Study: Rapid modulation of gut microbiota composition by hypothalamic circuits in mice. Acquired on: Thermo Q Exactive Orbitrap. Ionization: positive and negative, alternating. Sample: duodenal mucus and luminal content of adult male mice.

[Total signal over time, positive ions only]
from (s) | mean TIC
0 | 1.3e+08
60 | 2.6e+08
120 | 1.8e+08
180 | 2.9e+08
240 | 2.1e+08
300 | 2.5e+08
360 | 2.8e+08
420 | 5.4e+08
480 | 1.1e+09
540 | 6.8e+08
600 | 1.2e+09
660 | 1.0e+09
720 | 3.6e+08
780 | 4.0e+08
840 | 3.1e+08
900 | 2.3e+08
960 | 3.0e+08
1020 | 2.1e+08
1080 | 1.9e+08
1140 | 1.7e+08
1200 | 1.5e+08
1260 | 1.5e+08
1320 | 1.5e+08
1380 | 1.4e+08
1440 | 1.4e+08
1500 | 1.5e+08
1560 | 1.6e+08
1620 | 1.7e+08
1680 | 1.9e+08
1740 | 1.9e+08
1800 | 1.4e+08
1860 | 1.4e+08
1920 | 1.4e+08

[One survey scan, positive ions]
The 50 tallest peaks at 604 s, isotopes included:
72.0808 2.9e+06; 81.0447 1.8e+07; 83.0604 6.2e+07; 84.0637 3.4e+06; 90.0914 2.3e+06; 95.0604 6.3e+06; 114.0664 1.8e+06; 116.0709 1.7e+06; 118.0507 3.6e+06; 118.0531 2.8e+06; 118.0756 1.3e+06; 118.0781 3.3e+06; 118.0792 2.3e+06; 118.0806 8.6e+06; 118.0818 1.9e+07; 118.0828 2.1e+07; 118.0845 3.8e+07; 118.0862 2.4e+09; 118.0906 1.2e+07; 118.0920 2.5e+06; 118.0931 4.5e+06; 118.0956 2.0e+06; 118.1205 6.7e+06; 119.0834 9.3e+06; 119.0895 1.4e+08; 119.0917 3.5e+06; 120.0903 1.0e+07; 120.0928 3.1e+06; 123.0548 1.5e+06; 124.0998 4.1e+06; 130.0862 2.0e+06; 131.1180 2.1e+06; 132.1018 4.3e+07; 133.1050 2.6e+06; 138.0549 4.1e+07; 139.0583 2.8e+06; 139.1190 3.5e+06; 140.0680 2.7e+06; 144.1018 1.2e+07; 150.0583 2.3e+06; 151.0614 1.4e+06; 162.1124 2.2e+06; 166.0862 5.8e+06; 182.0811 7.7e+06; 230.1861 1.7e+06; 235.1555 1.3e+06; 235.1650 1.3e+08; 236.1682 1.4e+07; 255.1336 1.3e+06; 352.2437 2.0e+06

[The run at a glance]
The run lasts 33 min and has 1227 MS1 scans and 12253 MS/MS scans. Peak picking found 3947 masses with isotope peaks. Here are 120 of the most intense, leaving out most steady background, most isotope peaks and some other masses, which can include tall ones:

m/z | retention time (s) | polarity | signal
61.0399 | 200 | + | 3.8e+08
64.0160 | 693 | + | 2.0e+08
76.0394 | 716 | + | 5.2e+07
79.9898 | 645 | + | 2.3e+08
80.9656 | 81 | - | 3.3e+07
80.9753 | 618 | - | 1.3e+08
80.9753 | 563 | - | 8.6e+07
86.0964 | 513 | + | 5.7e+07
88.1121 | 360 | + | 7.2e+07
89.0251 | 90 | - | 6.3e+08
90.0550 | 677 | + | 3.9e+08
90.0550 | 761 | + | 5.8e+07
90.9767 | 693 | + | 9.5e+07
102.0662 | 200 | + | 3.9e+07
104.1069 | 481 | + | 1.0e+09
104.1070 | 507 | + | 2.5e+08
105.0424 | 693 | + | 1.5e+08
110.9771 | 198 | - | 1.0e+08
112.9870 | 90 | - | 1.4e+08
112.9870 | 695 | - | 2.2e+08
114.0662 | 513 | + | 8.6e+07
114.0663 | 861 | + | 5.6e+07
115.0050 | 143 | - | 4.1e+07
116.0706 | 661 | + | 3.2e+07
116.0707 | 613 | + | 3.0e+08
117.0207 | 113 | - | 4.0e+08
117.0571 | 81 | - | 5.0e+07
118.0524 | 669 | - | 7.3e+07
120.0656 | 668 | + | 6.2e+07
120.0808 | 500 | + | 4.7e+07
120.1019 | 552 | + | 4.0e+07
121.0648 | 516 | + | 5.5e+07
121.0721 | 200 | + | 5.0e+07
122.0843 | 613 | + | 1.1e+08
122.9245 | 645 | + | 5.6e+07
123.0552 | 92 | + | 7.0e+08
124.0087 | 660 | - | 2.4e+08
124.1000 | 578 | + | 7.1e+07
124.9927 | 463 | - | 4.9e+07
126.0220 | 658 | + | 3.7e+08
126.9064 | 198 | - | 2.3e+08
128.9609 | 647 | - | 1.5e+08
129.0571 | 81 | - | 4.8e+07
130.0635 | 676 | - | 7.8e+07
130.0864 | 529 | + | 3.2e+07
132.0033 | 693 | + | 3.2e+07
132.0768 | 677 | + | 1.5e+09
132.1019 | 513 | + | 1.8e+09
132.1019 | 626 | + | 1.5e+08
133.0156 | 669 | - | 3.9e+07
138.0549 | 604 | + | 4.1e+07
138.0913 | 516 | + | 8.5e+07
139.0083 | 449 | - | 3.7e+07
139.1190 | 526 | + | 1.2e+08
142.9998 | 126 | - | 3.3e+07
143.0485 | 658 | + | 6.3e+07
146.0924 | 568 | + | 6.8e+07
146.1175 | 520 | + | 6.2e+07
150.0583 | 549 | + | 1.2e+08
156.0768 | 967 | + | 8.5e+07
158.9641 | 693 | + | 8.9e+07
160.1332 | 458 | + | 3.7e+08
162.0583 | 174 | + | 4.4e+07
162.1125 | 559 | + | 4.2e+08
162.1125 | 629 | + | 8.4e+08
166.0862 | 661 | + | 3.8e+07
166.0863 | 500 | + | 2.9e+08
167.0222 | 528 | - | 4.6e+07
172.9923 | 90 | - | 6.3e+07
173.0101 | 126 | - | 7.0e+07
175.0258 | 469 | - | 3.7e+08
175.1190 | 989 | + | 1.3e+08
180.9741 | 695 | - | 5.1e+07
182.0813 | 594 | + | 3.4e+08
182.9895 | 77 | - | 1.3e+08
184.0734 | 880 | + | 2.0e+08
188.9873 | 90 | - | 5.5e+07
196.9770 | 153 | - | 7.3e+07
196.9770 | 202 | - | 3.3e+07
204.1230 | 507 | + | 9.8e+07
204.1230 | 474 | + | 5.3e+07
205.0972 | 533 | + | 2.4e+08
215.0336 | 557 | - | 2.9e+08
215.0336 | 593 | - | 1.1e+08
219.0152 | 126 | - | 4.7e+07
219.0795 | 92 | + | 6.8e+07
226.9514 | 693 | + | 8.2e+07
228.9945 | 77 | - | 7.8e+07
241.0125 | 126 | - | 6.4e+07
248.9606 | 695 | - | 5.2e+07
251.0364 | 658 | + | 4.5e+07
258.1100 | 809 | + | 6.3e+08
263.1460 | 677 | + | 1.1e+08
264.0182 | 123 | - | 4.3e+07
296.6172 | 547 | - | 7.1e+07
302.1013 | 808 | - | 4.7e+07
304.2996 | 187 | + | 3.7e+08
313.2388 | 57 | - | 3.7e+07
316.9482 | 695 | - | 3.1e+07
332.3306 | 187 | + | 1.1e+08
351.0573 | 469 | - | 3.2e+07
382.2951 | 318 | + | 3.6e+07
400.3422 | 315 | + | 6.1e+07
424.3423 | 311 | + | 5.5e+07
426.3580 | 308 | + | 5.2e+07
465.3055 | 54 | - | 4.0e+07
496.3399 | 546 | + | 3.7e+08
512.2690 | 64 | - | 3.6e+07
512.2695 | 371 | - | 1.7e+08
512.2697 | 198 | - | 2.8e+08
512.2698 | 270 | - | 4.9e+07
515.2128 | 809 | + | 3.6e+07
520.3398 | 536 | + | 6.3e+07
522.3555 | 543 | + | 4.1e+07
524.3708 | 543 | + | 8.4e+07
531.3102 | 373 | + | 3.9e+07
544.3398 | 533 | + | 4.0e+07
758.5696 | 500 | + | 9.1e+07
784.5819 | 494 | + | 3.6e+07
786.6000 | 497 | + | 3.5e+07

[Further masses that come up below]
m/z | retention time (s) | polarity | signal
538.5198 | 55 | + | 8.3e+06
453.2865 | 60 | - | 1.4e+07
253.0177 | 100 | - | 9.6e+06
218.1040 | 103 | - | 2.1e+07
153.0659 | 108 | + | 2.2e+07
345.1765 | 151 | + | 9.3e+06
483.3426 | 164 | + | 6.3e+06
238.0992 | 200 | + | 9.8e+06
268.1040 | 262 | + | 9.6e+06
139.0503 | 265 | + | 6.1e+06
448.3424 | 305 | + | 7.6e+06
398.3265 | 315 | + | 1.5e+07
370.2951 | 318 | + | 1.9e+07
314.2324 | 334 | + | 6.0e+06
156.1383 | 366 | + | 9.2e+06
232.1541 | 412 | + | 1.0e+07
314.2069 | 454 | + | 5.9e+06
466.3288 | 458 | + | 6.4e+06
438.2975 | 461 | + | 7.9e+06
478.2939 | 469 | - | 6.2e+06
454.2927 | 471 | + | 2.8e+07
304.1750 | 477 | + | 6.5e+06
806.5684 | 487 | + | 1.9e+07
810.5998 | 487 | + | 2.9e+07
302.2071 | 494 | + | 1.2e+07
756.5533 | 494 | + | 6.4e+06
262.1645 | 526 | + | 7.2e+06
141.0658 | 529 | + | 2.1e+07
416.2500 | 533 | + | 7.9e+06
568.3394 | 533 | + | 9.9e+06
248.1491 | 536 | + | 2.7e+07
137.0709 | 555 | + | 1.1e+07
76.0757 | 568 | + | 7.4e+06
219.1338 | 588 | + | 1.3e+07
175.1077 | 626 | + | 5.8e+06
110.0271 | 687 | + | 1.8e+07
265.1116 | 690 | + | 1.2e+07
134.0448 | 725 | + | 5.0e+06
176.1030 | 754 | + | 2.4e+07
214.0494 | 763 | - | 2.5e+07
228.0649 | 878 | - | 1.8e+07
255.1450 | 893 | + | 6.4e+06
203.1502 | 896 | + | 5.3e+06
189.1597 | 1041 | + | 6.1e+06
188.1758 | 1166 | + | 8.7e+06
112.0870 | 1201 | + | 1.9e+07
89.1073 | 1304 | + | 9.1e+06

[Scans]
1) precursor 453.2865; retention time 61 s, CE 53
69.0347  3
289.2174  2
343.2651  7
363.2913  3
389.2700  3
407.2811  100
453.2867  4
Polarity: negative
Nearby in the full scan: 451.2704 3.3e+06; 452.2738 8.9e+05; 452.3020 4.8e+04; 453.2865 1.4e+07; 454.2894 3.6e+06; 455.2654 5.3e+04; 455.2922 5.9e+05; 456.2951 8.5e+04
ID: C24H40O5, seen as [M+HCOO]-. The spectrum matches cholic acid, CC(CCC(=O)O)C1CCC2C3C(O)CC4CC(O)CCC4(C)C3CC(O)C12C (MSI level 2). Class: Lipids and lipid-like molecules / Steroids and steroid derivatives.
Peaks: 453.2867 = C25H41O7- precursor | 407.2811 = C24H39O5- loss of CH2O2 | 389.2700 = C24H37O4- loss of CH2O2 + H2O | 363.2913 = C23H39O3- loss of C2H2O4 | 343.2651 = C23H35O2- loss of C2H6O5 | 289.2174 = C19H29O2- loss of C6H12O5 | 69.0347 = C4H5O-

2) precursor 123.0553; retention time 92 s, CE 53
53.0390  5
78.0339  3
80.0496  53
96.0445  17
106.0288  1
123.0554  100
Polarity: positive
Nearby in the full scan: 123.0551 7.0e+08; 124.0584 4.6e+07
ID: Putatively Nicotinamide (C6H6N2O, [M+H]+): NC(=O)c1cccnc1. Belongs to Organoheterocyclic compounds > Pyridines and derivatives.
Peaks: 123.0554 = C6H7N2O+ precursor | 106.0288 = C6H4NO+ loss of NH3 | 96.0445 = C5H6NO+ loss of HCN | 80.0496 = C5H6N+ loss of HNCO | 78.0339 = C5H4N+ loss of CH3NO | 53.0390 = C4H5+ loss of C2H2N2O

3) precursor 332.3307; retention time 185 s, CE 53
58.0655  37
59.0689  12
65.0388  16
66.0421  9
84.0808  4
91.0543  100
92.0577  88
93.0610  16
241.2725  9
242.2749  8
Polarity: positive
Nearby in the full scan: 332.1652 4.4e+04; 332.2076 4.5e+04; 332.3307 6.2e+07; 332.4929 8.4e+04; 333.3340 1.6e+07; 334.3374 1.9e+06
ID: [M]+ of C23H42N: Benzyl-dimethyl-tetradecylammonium, CCCCCCCCCCCCCC[N+](C)(C)Cc1ccccc1, or an isomer much like it. Likely class: Benzene and substituted derivatives.
Peaks: 91.0543 = C7H7+ | 65.0388 = C5H5+ | 58.0655 = C3H8N+

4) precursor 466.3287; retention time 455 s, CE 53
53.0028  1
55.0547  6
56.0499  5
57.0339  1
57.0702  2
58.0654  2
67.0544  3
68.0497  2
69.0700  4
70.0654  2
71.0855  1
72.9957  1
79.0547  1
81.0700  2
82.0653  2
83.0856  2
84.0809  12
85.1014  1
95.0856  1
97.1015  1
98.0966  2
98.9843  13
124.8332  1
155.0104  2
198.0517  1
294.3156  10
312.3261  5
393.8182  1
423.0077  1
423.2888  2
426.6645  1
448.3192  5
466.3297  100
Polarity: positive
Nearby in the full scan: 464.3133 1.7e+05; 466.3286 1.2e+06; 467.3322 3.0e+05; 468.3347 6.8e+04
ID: Probably LPE O-18:1, C23H48NO6P, as [M+H]+.
Peaks: 466.3297 = C23H49NO6P+ precursor | 448.3192 = C23H47NO5P+ loss of H2O | 423.2888 = C21H44O6P+ loss of C2H5N | 312.3261 = C20H42NO+ loss of C3H7O5P | 294.3156 = C20H40N+ loss of C3H9O6P | 155.0104 = C3H8O5P+ | 98.9843 = H4O4P+ | 98.0966 = C6H12N+ | 97.1015 = C7H13+ | 95.0856 = C7H11+ | 85.1014 = C6H13+ | 84.0809 = C5H10N+ | 83.0856 = C6H11+ | 82.0653 = C5H8N+ | 81.0700 = C6H9+ | 79.0547 = C6H7+ | 71.0855 = C5H11+ | 70.0654 = C4H8N+ | 69.0700 = C5H9+ | 68.0497 = C4H6N+ | 67.0544 = C5H7+ | 58.0654 = C3H8N+ | 57.0702 = C4H9+ | 57.0339 = C3H5O+ | 56.0499 = C3H6N+ | 55.0547 = C4H7+ | 53.0028 = C3HO+

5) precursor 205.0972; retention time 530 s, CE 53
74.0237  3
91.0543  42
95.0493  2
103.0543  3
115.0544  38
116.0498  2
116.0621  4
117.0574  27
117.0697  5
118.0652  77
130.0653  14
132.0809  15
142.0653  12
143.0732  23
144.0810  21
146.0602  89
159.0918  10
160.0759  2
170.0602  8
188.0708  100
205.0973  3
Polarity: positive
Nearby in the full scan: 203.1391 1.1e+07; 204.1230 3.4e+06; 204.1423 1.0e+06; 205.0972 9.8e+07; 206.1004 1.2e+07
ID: [M+H]+ of Tryptophan (C11H12N2O2); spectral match. NC(Cc1c[nH]c2ccccc12)C(=O)O Stereochemistry is not determined. Class: Organoheterocyclic compounds / Indoles and derivatives.
Peaks: 205.0973 = C11H13N2O2+ precursor | 188.0708 = C11H10NO2+ loss of NH3 | 170.0602 = C11H8NO+ loss of H2O + NH3 | 159.0918 = C10H11N2+ tryptophan immonium | 146.0602 = C9H8NO+ loss of C2H5NO | 144.0810 = C10H10N+ loss of CH3NO2 | 143.0732 = C10H9N+• | 142.0653 = C10H8N+ loss of CH5NO2 | 132.0809 = C9H10N+ loss of C2H3NO2 | 130.0653 = C9H8N+ indolylmethyl (quinolinium) | 118.0652 = C8H8N+ loss of C3H5NO2 | 117.0574 = C8H7N+• | 115.0544 = C9H7+ loss of C2H6N2O2 | 91.0543 = C7H7+ loss of C4H6N2O2

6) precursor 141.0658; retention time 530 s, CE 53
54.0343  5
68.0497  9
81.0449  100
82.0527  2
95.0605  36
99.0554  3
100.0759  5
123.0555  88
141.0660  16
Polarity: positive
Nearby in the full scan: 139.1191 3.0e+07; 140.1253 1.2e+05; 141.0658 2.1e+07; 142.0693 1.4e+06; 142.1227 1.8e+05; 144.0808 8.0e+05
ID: Tentatively imidazole propionate, O=C(O)CCc1c[nH]cn1 (C6H8N2O2, [M+H]+). Likely class: Azoles.
Peaks: 141.0660 = C6H9N2O2+ precursor | 123.0555 = C6H7N2O+ loss of H2O | 95.0605 = C5H7N2+ loss of CH2O2 | 81.0449 = C4H5N2+ loss of C2H4O2 | 68.0497 = C4H6N+ loss of C2H3NO2 | 54.0343 = C3H4N+ loss of C3H5NO2
Possible structures for C6H8N2O2 [M+H]+ (probability): 53% imidazole propionate, O=C(O)CCc1c[nH]cn1 | 5% 2-(1,2-dihydropyrazin-2-yl)acetic acid, O=C(O)CC1C=NC=CN1 | 42% not listed

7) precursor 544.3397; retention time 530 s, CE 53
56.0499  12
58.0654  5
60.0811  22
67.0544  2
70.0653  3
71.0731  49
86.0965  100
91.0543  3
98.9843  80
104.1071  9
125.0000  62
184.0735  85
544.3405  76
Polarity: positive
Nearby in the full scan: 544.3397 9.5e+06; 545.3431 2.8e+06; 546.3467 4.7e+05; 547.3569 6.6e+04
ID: LPC 20:4, C28H50NO7P, [M+H]+; lysophosphatidylcholine by its class-specific fragments.
Peaks: 544.3405 = C28H51NO7P+ precursor | 184.0735 = C5H15NO4P+ | 125.0000 = C2H6O4P+ | 104.1071 = C5H14NO+ | 98.9843 = H4O4P+ | 86.0965 = C5H12N+ | 60.0811 = C3H10N+ | 58.0654 = C3H8N+ | 56.0499 = C3H6N+

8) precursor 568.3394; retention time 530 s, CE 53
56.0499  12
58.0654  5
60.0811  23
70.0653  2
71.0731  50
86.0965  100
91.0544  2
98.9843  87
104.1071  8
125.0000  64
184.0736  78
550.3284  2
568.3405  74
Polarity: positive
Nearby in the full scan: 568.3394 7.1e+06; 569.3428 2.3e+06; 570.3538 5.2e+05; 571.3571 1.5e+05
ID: Lipid: LPC 22:6 (C30H50NO7P, [M+H]+).
Peaks: 568.3405 = C30H51NO7P+ precursor | 184.0736 = C5H15NO4P+ | 125.0000 = C2H6O4P+ | 104.1071 = C5H14NO+ | 98.9843 = H4O4P+ | 86.0965 = C5H12N+ | 60.0811 = C3H10N+ | 58.0654 = C3H8N+ | 56.0499 = C3H6N+

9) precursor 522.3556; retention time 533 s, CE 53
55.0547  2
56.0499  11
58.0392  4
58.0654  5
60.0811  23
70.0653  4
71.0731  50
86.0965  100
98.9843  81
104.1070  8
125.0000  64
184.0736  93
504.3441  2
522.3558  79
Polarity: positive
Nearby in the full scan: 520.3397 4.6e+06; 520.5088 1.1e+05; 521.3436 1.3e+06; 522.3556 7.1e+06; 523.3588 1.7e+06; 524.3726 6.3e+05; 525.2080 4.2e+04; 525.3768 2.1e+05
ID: LPC 18:1, C26H52NO7P, [M+H]+; lysophosphatidylcholine by its class-specific fragments. The chain is known only by its carbons and double bonds.
Peaks: 522.3558 = C26H53NO7P+ precursor | 184.0736 = C5H15NO4P+ | 125.0000 = C2H6O4P+ | 104.1070 = C5H14NO+ | 98.9843 = H4O4P+ | 86.0965 = C5H12N+ | 60.0811 = C3H10N+ | 58.0654 = C3H8N+ | 56.0499 = C3H6N+

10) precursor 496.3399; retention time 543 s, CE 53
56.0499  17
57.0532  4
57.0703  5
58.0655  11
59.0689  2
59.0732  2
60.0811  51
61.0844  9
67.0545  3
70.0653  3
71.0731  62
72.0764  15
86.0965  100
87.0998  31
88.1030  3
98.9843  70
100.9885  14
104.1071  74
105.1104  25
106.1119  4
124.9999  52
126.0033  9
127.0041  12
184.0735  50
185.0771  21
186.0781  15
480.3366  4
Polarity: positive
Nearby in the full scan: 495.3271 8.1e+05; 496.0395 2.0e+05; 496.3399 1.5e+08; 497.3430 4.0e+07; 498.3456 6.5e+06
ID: Fragments are those of a lysophosphatidylcholine. Mass fits LPC 16:0, C24H50NO7P, as [M+H]+.
Peaks: 184.0735 = C5H15NO4P+ | 124.9999 = C2H6O4P+ | 104.1071 = C5H14NO+ | 98.9843 = H4O4P+ | 86.0965 = C5H12N+ | 60.0811 = C3H10N+ | 58.0655 = C3H8N+ | 57.0703 = C4H9+ | 56.0499 = C3H6N+

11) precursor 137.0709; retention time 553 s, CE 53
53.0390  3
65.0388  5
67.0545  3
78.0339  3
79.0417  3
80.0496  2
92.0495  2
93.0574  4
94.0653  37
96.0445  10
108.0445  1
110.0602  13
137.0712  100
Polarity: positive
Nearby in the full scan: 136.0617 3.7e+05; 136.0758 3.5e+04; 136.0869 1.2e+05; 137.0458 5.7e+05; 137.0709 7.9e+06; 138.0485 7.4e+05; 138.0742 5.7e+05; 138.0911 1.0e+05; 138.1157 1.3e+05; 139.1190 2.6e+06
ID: [M]+ of 1-Methylnicotinamide (C7H9N2O); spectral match. NC(=O)c1ccc[n+](C)c1. Compound class: Pyridines and derivatives.
Peaks: 137.0712 = C7H9N2O+ precursor | 110.0602 = C6H8NO+ loss of HCN | 108.0445 = C6H6NO+ loss of CH3N | 96.0445 = C5H6NO+ loss of C2H3N | 94.0653 = C6H8N+ loss of HNCO | 93.0574 = C6H7N+• | 92.0495 = C6H6N+ loss of CH3NO | 80.0496 = C5H6N+ loss of C2H3NO | 78.0339 = C5H4N+ loss of C2H5NO | 67.0545 = C5H7+ loss of C2H2N2O | 65.0388 = C5H5+ loss of C2H4N2O | 53.0390 = C4H5+ loss of C3H4N2O

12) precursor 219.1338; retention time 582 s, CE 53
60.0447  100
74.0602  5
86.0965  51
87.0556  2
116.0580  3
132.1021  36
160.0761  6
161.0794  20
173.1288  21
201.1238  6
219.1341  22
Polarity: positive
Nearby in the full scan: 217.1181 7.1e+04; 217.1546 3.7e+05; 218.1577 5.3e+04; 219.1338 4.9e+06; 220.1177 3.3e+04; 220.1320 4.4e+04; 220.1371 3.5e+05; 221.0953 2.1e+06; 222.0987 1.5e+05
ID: Serylleucine, C9H18N2O4, [M+H]+, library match (level 2). SMILES CC(C)CC(NC(=O)C(N)CO)C(=O)O No standard was run, so an isomer is possible. Belongs to Organic acids and derivatives / Carboxylic acids and derivatives.
Peaks: 219.1341 = C9H19N2O4+ precursor | 201.1238 = C9H17N2O3+ loss of H2O | 173.1288 = C8H17N2O2+ loss of CH2O2 | 132.1021 = C6H14NO2+ loss of C3H5NO2 | 87.0556 = C3H7N2O+ loss of C6H12O3 | 86.0965 = C5H12N+ loss of C4H7NO4 | 60.0447 = C2H6NO+ loss of C7H13NO3

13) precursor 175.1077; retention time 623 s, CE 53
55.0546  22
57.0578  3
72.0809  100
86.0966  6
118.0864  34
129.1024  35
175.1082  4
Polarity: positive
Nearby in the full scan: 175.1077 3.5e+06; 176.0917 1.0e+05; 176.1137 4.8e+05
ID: Gly-Val, C7H14N2O3, [M+H]+, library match (level 2). SMILES CC(C)C(NC(=O)CN)C(=O)O Stereochemistry is not determined. Compound class: Organic acids and derivatives / Carboxylic acids and derivatives.
Peaks: 175.1082 = C7H15N2O3+ precursor | 129.1024 = C6H13N2O+ loss of CH2O2 | 118.0864 = C5H12NO2+ loss of C2H3NO | 72.0809 = C4H10N+ valine immonium | 55.0546 = C4H7+ loss of C3H8N2O3

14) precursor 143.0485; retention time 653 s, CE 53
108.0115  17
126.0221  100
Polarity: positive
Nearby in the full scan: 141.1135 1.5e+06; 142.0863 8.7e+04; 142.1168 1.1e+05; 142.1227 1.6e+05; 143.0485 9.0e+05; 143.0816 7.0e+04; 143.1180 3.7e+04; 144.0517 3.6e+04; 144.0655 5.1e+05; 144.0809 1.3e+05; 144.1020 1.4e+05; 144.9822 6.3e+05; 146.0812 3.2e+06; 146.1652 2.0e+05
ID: Likely Taurine, NCCS(=O)(=O)O (C2H7NO3S, [M+NH4]+).
Peaks: 126.0221 = C2H8NO3S+ loss of NH3 | 108.0115 = C2H6NO2S+ loss of H2O + NH3
Possible structures for C2H7NO3S [M+NH4]+ (probability): 78% Taurine, NCCS(=O)(=O)O | 22% not listed

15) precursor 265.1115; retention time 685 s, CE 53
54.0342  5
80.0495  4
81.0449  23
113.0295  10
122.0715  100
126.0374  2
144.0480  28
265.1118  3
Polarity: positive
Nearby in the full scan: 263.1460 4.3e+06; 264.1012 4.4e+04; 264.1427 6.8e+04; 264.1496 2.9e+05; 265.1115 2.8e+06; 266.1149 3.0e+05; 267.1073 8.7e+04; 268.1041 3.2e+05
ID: Level 2: Thiamine | C12H17N4OS | [M]+ | Cc1ncc(C[n+]2csc(CCO)c2C)c(=N)[nH]1 Stereochemistry is not determined. Belongs to Organoheterocyclic compounds > Diazines.
Peaks: 265.1118 = C12H17N4OS+ precursor | 144.0480 = C6H10NOS+ loss of C6H7N3 | 126.0374 = C6H8NS+ loss of C6H9N3O | 122.0715 = C6H8N3+ loss of C6H9NOS | 81.0449 = C4H5N2+ loss of C8H12N2OS | 80.0495 = C5H6N+ loss of C7H11N3OS | 54.0342 = C3H4N+

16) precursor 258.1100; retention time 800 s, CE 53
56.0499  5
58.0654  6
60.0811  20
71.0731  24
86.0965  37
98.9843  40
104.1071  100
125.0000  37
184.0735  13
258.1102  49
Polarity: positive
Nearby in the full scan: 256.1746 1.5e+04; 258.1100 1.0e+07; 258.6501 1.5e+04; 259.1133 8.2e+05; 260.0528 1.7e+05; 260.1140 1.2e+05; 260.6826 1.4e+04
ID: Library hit: Glycero-3-phosphocholine; C8H21NO6P; [M]+; C(OP(=O)(O)OCC[N+](C)(C)C)C(O)CO. Isomers are not excluded. Compound class: Lipids and lipid-like molecules / Glycerophospholipids.
Peaks: 258.1102 = C8H21NO6P+ precursor | 184.0735 = C5H15NO4P+ phosphocholine head group | 125.0000 = C2H6O4P+ loss of C6H15NO2 | 104.1071 = C5H14NO+ choline | 98.9843 = H4O4P+ loss of C8H17NO2 | 86.0965 = C5H12N+ loss of C3H9O6P | 60.0811 = C3H10N+ protonated trimethylamine | 58.0654 = C3H8N+ dimethyliminium | 56.0499 = C3H6N+

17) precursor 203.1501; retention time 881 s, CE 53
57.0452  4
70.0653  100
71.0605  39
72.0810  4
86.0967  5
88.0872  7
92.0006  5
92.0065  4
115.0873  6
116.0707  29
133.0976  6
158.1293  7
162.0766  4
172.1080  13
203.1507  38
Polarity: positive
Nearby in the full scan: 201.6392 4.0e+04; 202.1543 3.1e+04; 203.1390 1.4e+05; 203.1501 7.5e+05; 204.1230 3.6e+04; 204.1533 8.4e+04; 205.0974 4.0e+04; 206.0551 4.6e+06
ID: Neutral formula C8H18N4O2 ([M+H]+); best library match Symmetric dimethylarginine, SMILES CN=C(NC)NCCCC(N)C(=O)O. A positional isomer or stereoisomer could give the same spectrum. Belongs to Organic acids and derivatives / Carboxylic acids and derivatives.
Peaks: 203.1507 = C8H19N4O2+ precursor | 172.1080 = C7H14N3O2+ loss of CH5N | 158.1293 = C7H16N3O+ loss of CH3NO | 133.0976 = C5H13N2O2+ loss of C3H6N2 | 116.0707 = C5H10NO2+ loss of C3H9N3 | 115.0873 = C5H11N2O+ loss of C3H8N2O | 88.0872 = C3H10N3+ loss of C5H9NO2 | 72.0810 = C4H10N+ loss of C4H9N3O2 | 71.0605 = C3H7N2+ loss of C5H12N2O2 | 70.0653 = C4H8N+ loss of C4H11N3O2 | 57.0452 = C2H5N2+ loss of C6H14N2O2

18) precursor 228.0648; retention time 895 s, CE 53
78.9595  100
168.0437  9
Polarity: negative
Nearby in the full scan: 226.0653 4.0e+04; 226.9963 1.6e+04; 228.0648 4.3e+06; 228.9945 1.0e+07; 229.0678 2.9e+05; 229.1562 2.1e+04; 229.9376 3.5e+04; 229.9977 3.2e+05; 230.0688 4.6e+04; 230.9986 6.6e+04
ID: Likely Phosphocholine, C[N+](C)(C)CCOP(=O)([O-])O (C5H14NO4P, [M+HCOO]-).
Peaks: 168.0437 = C4H11NO4P- loss of C2H4O2 | 78.9595 = O3P- metaphosphate
Possible structures (probability): 86% Phosphocholine, C[N+](C)(C)CCOP(=O)([O-])O as [M+HCOO]- | 3% Demanyl phosphate, CN(C)CCOP(=O)(O)O as [M+CH3COO]- | 11% not listed

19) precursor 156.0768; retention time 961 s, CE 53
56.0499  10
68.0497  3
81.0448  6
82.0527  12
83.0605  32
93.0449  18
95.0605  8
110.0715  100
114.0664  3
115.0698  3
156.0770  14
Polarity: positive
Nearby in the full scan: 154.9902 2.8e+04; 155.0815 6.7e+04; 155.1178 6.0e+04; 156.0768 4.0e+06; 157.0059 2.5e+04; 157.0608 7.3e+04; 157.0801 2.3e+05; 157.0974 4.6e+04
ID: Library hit: histidine; C6H9N3O2; [M+H]+; NC(Cc1c[nH]cn1)C(=O)O. Class: Organic acids and derivatives > Carboxylic acids and derivatives.
Peaks: 156.0770 = C6H10N3O2+ precursor | 110.0715 = C5H8N3+ histidine immonium | 95.0605 = C5H7N2+ loss of CH3NO2 | 93.0449 = C5H5N2+ loss of CH5NO2 | 83.0605 = C4H7N2+ loss of C2H3NO2 | 81.0448 = C4H5N2+ loss of C2H5NO2 | 68.0497 = C4H6N+ loss of C2H4N2O2 | 56.0499 = C3H6N+ loss of C3H4N2O2

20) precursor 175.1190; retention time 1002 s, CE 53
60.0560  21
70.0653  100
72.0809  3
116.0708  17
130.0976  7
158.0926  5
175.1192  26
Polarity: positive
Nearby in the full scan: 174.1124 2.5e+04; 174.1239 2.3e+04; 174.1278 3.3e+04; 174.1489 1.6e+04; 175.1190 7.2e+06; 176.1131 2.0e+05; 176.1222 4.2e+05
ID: C6H14N4O2, seen as [M+H]+. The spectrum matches Arginine, O=C(O)C(N)CCCNC(=N)N (MSI level 2). (Organic acids and derivatives > Carboxylic acids and derivatives).
Peaks: 175.1192 = C6H15N4O2+ precursor | 158.0926 = C6H12N3O2+ loss of NH3 | 130.0976 = C5H12N3O+ loss of CH3NO | 116.0708 = C5H10NO2+ loss of CH5N3 | 72.0809 = C4H10N+ loss of C2H5N3O2 | 70.0653 = C4H8N+ loss of C2H7N3O2

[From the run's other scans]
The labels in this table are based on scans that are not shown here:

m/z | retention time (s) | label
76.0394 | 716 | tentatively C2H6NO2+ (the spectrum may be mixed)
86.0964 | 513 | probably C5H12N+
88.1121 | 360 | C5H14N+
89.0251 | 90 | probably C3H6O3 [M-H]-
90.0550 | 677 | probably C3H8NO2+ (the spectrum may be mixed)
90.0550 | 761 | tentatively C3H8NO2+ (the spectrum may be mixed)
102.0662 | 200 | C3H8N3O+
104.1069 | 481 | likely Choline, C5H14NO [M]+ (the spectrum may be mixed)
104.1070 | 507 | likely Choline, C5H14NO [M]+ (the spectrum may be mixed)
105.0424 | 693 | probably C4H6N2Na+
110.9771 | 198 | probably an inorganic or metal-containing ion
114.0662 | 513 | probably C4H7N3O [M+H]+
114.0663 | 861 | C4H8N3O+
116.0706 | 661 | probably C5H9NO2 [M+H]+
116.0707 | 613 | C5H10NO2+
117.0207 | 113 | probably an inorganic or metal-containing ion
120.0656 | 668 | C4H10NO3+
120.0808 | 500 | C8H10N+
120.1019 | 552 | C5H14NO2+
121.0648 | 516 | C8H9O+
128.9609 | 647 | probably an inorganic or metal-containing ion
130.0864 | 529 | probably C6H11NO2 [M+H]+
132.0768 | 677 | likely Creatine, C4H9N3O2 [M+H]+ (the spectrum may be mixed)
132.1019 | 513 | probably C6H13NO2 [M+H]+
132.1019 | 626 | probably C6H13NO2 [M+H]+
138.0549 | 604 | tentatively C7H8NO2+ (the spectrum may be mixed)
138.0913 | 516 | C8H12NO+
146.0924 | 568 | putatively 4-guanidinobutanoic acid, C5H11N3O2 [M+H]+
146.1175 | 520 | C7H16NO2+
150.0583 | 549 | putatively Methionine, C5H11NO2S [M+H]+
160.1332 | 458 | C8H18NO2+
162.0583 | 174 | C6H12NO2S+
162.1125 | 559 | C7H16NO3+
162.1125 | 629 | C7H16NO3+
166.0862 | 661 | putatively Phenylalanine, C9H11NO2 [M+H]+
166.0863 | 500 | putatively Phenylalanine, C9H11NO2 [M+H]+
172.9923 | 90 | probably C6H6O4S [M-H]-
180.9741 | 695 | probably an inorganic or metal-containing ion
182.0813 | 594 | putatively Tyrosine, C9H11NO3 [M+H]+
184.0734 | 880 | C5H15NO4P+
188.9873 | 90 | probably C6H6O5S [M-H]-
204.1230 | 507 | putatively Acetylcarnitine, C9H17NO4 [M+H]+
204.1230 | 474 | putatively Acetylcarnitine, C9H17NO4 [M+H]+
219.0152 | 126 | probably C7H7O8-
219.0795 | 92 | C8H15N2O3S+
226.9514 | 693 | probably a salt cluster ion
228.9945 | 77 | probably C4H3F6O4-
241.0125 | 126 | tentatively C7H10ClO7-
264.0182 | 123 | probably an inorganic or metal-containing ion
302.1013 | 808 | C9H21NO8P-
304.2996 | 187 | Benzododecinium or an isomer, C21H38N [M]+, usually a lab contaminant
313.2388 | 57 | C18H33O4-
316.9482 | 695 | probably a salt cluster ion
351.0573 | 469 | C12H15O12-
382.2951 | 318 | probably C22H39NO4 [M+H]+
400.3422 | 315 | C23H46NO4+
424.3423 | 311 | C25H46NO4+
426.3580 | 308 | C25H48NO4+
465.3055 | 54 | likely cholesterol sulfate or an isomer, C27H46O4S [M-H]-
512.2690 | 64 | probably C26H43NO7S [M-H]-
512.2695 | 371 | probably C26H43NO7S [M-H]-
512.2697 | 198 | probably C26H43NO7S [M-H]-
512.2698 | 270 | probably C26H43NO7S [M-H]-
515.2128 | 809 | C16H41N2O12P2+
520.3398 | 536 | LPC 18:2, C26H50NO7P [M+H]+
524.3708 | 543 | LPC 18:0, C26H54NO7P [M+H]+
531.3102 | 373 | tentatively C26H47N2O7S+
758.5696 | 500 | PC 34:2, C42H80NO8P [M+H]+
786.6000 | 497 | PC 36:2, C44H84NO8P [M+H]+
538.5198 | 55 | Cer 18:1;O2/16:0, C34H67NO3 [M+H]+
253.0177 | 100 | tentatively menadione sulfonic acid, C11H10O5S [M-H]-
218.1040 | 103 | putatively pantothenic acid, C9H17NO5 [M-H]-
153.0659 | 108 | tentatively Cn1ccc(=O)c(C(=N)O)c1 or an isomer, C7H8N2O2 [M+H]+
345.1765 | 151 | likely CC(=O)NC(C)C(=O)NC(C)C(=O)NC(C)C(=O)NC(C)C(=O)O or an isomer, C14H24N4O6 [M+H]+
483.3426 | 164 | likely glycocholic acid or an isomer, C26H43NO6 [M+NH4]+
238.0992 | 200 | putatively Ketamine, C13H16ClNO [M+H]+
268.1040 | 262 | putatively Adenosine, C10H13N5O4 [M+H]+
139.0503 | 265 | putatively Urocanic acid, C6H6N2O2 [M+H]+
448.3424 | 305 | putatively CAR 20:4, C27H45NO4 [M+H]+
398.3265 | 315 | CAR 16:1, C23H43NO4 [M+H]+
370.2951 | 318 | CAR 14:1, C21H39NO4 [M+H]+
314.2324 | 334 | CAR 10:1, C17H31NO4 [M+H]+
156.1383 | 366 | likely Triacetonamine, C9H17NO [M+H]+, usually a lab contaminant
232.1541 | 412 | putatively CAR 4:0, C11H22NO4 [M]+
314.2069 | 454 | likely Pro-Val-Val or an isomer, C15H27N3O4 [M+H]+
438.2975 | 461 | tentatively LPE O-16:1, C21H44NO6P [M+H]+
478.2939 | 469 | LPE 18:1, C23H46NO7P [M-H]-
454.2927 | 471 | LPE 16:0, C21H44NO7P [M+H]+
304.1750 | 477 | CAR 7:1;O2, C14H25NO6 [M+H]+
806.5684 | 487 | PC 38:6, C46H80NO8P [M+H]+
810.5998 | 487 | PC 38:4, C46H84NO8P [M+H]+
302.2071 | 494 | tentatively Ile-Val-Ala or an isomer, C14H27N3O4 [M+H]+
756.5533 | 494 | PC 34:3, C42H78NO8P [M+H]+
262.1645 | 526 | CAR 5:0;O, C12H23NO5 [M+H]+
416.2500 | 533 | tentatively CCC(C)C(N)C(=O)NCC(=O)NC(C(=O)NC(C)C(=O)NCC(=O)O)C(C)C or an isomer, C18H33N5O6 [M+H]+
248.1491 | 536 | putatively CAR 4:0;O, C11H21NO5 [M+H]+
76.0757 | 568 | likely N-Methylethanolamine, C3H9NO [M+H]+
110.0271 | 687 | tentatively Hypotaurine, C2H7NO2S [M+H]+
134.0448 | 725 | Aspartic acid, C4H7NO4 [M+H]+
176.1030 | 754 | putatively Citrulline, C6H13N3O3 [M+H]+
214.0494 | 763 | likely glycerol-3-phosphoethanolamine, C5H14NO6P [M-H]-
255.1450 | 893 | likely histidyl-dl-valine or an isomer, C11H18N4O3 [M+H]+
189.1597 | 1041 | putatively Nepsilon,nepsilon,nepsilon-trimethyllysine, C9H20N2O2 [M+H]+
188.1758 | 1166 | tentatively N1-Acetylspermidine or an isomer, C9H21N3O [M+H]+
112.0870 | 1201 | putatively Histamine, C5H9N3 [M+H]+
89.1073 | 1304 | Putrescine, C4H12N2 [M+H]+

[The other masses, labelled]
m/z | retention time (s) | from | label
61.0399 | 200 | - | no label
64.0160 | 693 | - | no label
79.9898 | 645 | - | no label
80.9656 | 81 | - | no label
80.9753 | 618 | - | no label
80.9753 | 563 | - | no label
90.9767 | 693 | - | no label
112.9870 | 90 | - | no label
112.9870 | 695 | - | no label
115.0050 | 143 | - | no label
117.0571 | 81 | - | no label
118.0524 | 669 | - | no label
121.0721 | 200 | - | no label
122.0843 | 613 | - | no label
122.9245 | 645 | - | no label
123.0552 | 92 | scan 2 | putatively Nicotinamide, C6H6N2O [M+H]+
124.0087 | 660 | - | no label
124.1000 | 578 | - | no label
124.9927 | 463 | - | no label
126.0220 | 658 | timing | probably [M+H]+ of the molecule that gives 143.0485 (likely Taurine)
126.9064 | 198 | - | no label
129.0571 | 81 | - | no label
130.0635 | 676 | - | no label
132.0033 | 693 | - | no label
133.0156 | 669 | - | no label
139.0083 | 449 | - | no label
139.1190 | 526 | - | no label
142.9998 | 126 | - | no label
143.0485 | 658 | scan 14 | likely Taurine, C2H7NO3S [M+NH4]+
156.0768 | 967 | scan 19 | putatively histidine, C6H9N3O2 [M+H]+
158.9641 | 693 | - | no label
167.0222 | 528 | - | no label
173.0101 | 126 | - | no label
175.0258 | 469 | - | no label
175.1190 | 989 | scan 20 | putatively Arginine, C6H14N4O2 [M+H]+
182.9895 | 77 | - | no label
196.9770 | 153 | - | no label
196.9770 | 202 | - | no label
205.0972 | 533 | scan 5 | putatively Tryptophan, C11H12N2O2 [M+H]+
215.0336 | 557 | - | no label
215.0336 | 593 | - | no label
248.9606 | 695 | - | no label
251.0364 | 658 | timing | probably [2M+H]+ of the molecule that gives 143.0485 (likely Taurine)
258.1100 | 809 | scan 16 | putatively Glycero-3-phosphocholine, C8H21NO6P [M]+
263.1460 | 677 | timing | probably [2M+H]+ of the molecule that gives 132.0768 (likely Creatine)
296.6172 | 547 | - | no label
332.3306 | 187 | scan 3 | Benzyl-dimethyl-tetradecylammonium or an isomer, C23H42N [M]+, usually a lab contaminant
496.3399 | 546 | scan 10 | LPC 16:0, C24H50NO7P [M+H]+
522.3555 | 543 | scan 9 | LPC 18:1, C26H52NO7P [M+H]+
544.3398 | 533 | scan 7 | LPC 20:4, C28H50NO7P [M+H]+
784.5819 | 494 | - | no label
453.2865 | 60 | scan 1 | putatively cholic acid, C24H40O5 [M+HCOO]-
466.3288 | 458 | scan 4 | likely LPE O-18:1, C23H48NO6P [M+H]+
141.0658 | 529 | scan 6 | tentatively imidazole propionate, C6H8N2O2 [M+H]+
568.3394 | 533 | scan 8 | LPC 22:6, C30H50NO7P [M+H]+
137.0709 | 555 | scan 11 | putatively 1-Methylnicotinamide, C7H9N2O [M]+
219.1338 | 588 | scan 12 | putatively Serylleucine or an isomer, C9H18N2O4 [M+H]+
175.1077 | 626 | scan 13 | putatively Gly-Val, C7H14N2O3 [M+H]+
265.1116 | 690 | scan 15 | putatively Thiamine, C12H17N4OS [M]+
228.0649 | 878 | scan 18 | likely Phosphocholine, C5H14NO4P [M+HCOO]-
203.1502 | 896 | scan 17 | putatively Symmetric dimethylarginine, C8H18N4O2 [M+H]+

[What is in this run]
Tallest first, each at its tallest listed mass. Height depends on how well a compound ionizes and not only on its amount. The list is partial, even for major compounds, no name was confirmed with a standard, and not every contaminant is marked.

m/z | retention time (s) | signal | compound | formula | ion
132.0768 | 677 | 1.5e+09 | likely Creatine (the spectrum may be mixed) | C4H9N3O2 | [M+H]+
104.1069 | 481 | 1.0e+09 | likely Choline (the spectrum may be mixed) | C5H14NO | [M]+
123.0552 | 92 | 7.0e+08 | putatively Nicotinamide | C6H6N2O | [M+H]+
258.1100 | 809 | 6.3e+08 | putatively Glycero-3-phosphocholine | C8H21NO6P | [M]+
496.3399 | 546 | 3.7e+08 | LPC 16:0 | C24H50NO7P | [M+H]+
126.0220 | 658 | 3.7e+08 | likely Taurine | C2H7NO3S | probably [M+H]+
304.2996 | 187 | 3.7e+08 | Benzododecinium or an isomer, usually a lab contaminant | C21H38N | [M]+
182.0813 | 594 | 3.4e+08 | putatively Tyrosine | C9H11NO3 | [M+H]+
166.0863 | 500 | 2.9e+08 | putatively Phenylalanine | C9H11NO2 | [M+H]+
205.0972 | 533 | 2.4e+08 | putatively Tryptophan | C11H12N2O2 | [M+H]+
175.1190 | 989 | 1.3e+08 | putatively Arginine | C6H14N4O2 | [M+H]+
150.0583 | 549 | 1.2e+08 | putatively Methionine | C5H11NO2S | [M+H]+
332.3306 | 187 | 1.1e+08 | Benzyl-dimethyl-tetradecylammonium or an isomer, usually a lab contaminant | C23H42N | [M]+
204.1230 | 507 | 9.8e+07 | putatively Acetylcarnitine | C9H17NO4 | [M+H]+
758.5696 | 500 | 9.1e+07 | PC 34:2 | C42H80NO8P | [M+H]+
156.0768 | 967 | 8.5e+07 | putatively histidine | C6H9N3O2 | [M+H]+
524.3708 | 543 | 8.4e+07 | LPC 18:0 | C26H54NO7P | [M+H]+
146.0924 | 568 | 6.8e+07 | putatively 4-guanidinobutanoic acid | C5H11N3O2 | [M+H]+
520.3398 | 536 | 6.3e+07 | LPC 18:2 | C26H50NO7P | [M+H]+
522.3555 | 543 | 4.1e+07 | LPC 18:1 | C26H52NO7P | [M+H]+
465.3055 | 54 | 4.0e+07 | likely cholesterol sulfate or an isomer | C27H46O4S | [M-H]-
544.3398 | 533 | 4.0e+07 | LPC 20:4 | C28H50NO7P | [M+H]+
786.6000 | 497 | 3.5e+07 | PC 36:2 | C44H84NO8P | [M+H]+
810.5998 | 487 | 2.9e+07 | PC 38:4 | C46H84NO8P | [M+H]+
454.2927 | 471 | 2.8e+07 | LPE 16:0 | C21H44NO7P | [M+H]+
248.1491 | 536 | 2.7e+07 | putatively CAR 4:0;O | C11H21NO5 | [M+H]+
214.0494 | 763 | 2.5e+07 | likely glycerol-3-phosphoethanolamine | C5H14NO6P | [M-H]-
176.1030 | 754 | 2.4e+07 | putatively Citrulline | C6H13N3O3 | [M+H]+
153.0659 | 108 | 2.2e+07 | tentatively Cn1ccc(=O)c(C(=N)O)c1 or an isomer | C7H8N2O2 | [M+H]+
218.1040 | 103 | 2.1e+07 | putatively pantothenic acid | C9H17NO5 | [M-H]-
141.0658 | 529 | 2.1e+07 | tentatively imidazole propionate | C6H8N2O2 | [M+H]+
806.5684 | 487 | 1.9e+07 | PC 38:6 | C46H80NO8P | [M+H]+
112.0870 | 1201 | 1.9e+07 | putatively Histamine | C5H9N3 | [M+H]+
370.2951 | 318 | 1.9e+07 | CAR 14:1 | C21H39NO4 | [M+H]+
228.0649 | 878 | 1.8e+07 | likely Phosphocholine | C5H14NO4P | [M+HCOO]-
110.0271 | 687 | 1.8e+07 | tentatively Hypotaurine | C2H7NO2S | [M+H]+
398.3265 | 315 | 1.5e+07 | CAR 16:1 | C23H43NO4 | [M+H]+
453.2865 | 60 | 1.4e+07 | putatively cholic acid | C24H40O5 | [M+HCOO]-
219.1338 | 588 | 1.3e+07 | putatively Serylleucine or an isomer | C9H18N2O4 | [M+H]+
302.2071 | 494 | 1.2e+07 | tentatively Ile-Val-Ala or an isomer | C14H27N3O4 | [M+H]+
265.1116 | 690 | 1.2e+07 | putatively Thiamine | C12H17N4OS | [M]+
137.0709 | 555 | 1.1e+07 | putatively 1-Methylnicotinamide | C7H9N2O | [M]+
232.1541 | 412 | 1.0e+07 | putatively CAR 4:0 | C11H22NO4 | [M]+
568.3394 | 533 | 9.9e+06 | LPC 22:6 | C30H50NO7P | [M+H]+
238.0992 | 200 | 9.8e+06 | putatively Ketamine | C13H16ClNO | [M+H]+
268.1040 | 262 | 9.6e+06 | putatively Adenosine | C10H13N5O4 | [M+H]+
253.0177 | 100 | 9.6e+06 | tentatively menadione sulfonic acid | C11H10O5S | [M-H]-
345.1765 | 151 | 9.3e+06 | likely CC(=O)NC(C)C(=O)NC(C)C(=O)NC(C)C(=O)NC(C)C(=O)O or an isomer | C14H24N4O6 | [M+H]+
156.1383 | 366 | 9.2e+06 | likely Triacetonamine, usually a lab contaminant | C9H17NO | [M+H]+
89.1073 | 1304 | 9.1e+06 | Putrescine | C4H12N2 | [M+H]+
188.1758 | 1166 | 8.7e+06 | tentatively N1-Acetylspermidine or an isomer | C9H21N3O | [M+H]+
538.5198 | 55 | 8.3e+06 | Cer 18:1;O2/16:0 | C34H67NO3 | [M+H]+
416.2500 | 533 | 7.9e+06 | tentatively CCC(C)C(N)C(=O)NCC(=O)NC(C(=O)NC(C)C(=O)NCC(=O)O)C(C)C or an isomer | C18H33N5O6 | [M+H]+
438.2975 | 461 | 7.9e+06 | tentatively LPE O-16:1 | C21H44NO6P | [M+H]+
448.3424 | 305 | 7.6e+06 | putatively CAR 20:4 | C27H45NO4 | [M+H]+
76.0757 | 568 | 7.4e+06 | likely N-Methylethanolamine | C3H9NO | [M+H]+
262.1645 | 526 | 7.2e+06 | CAR 5:0;O | C12H23NO5 | [M+H]+
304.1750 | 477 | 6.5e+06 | CAR 7:1;O2 | C14H25NO6 | [M+H]+
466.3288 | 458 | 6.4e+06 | likely LPE O-18:1 | C23H48NO6P | [M+H]+
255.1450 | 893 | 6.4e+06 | likely histidyl-dl-valine or an isomer | C11H18N4O3 | [M+H]+
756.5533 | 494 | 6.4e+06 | PC 34:3 | C42H78NO8P | [M+H]+
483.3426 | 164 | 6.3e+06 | likely glycocholic acid or an isomer | C26H43NO6 | [M+NH4]+
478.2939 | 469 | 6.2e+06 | LPE 18:1 | C23H46NO7P | [M-H]-
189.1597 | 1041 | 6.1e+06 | putatively Nepsilon,nepsilon,nepsilon-trimethyllysine | C9H20N2O2 | [M+H]+
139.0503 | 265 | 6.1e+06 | putatively Urocanic acid | C6H6N2O2 | [M+H]+
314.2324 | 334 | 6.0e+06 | CAR 10:1 | C17H31NO4 | [M+H]+
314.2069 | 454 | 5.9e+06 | likely Pro-Val-Val or an isomer | C15H27N3O4 | [M+H]+
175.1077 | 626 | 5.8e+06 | putatively Gly-Val | C7H14N2O3 | [M+H]+
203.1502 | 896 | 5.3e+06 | putatively Symmetric dimethylarginine | C8H18N4O2 | [M+H]+
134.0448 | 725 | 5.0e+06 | Aspartic acid | C4H7NO4 | [M+H]+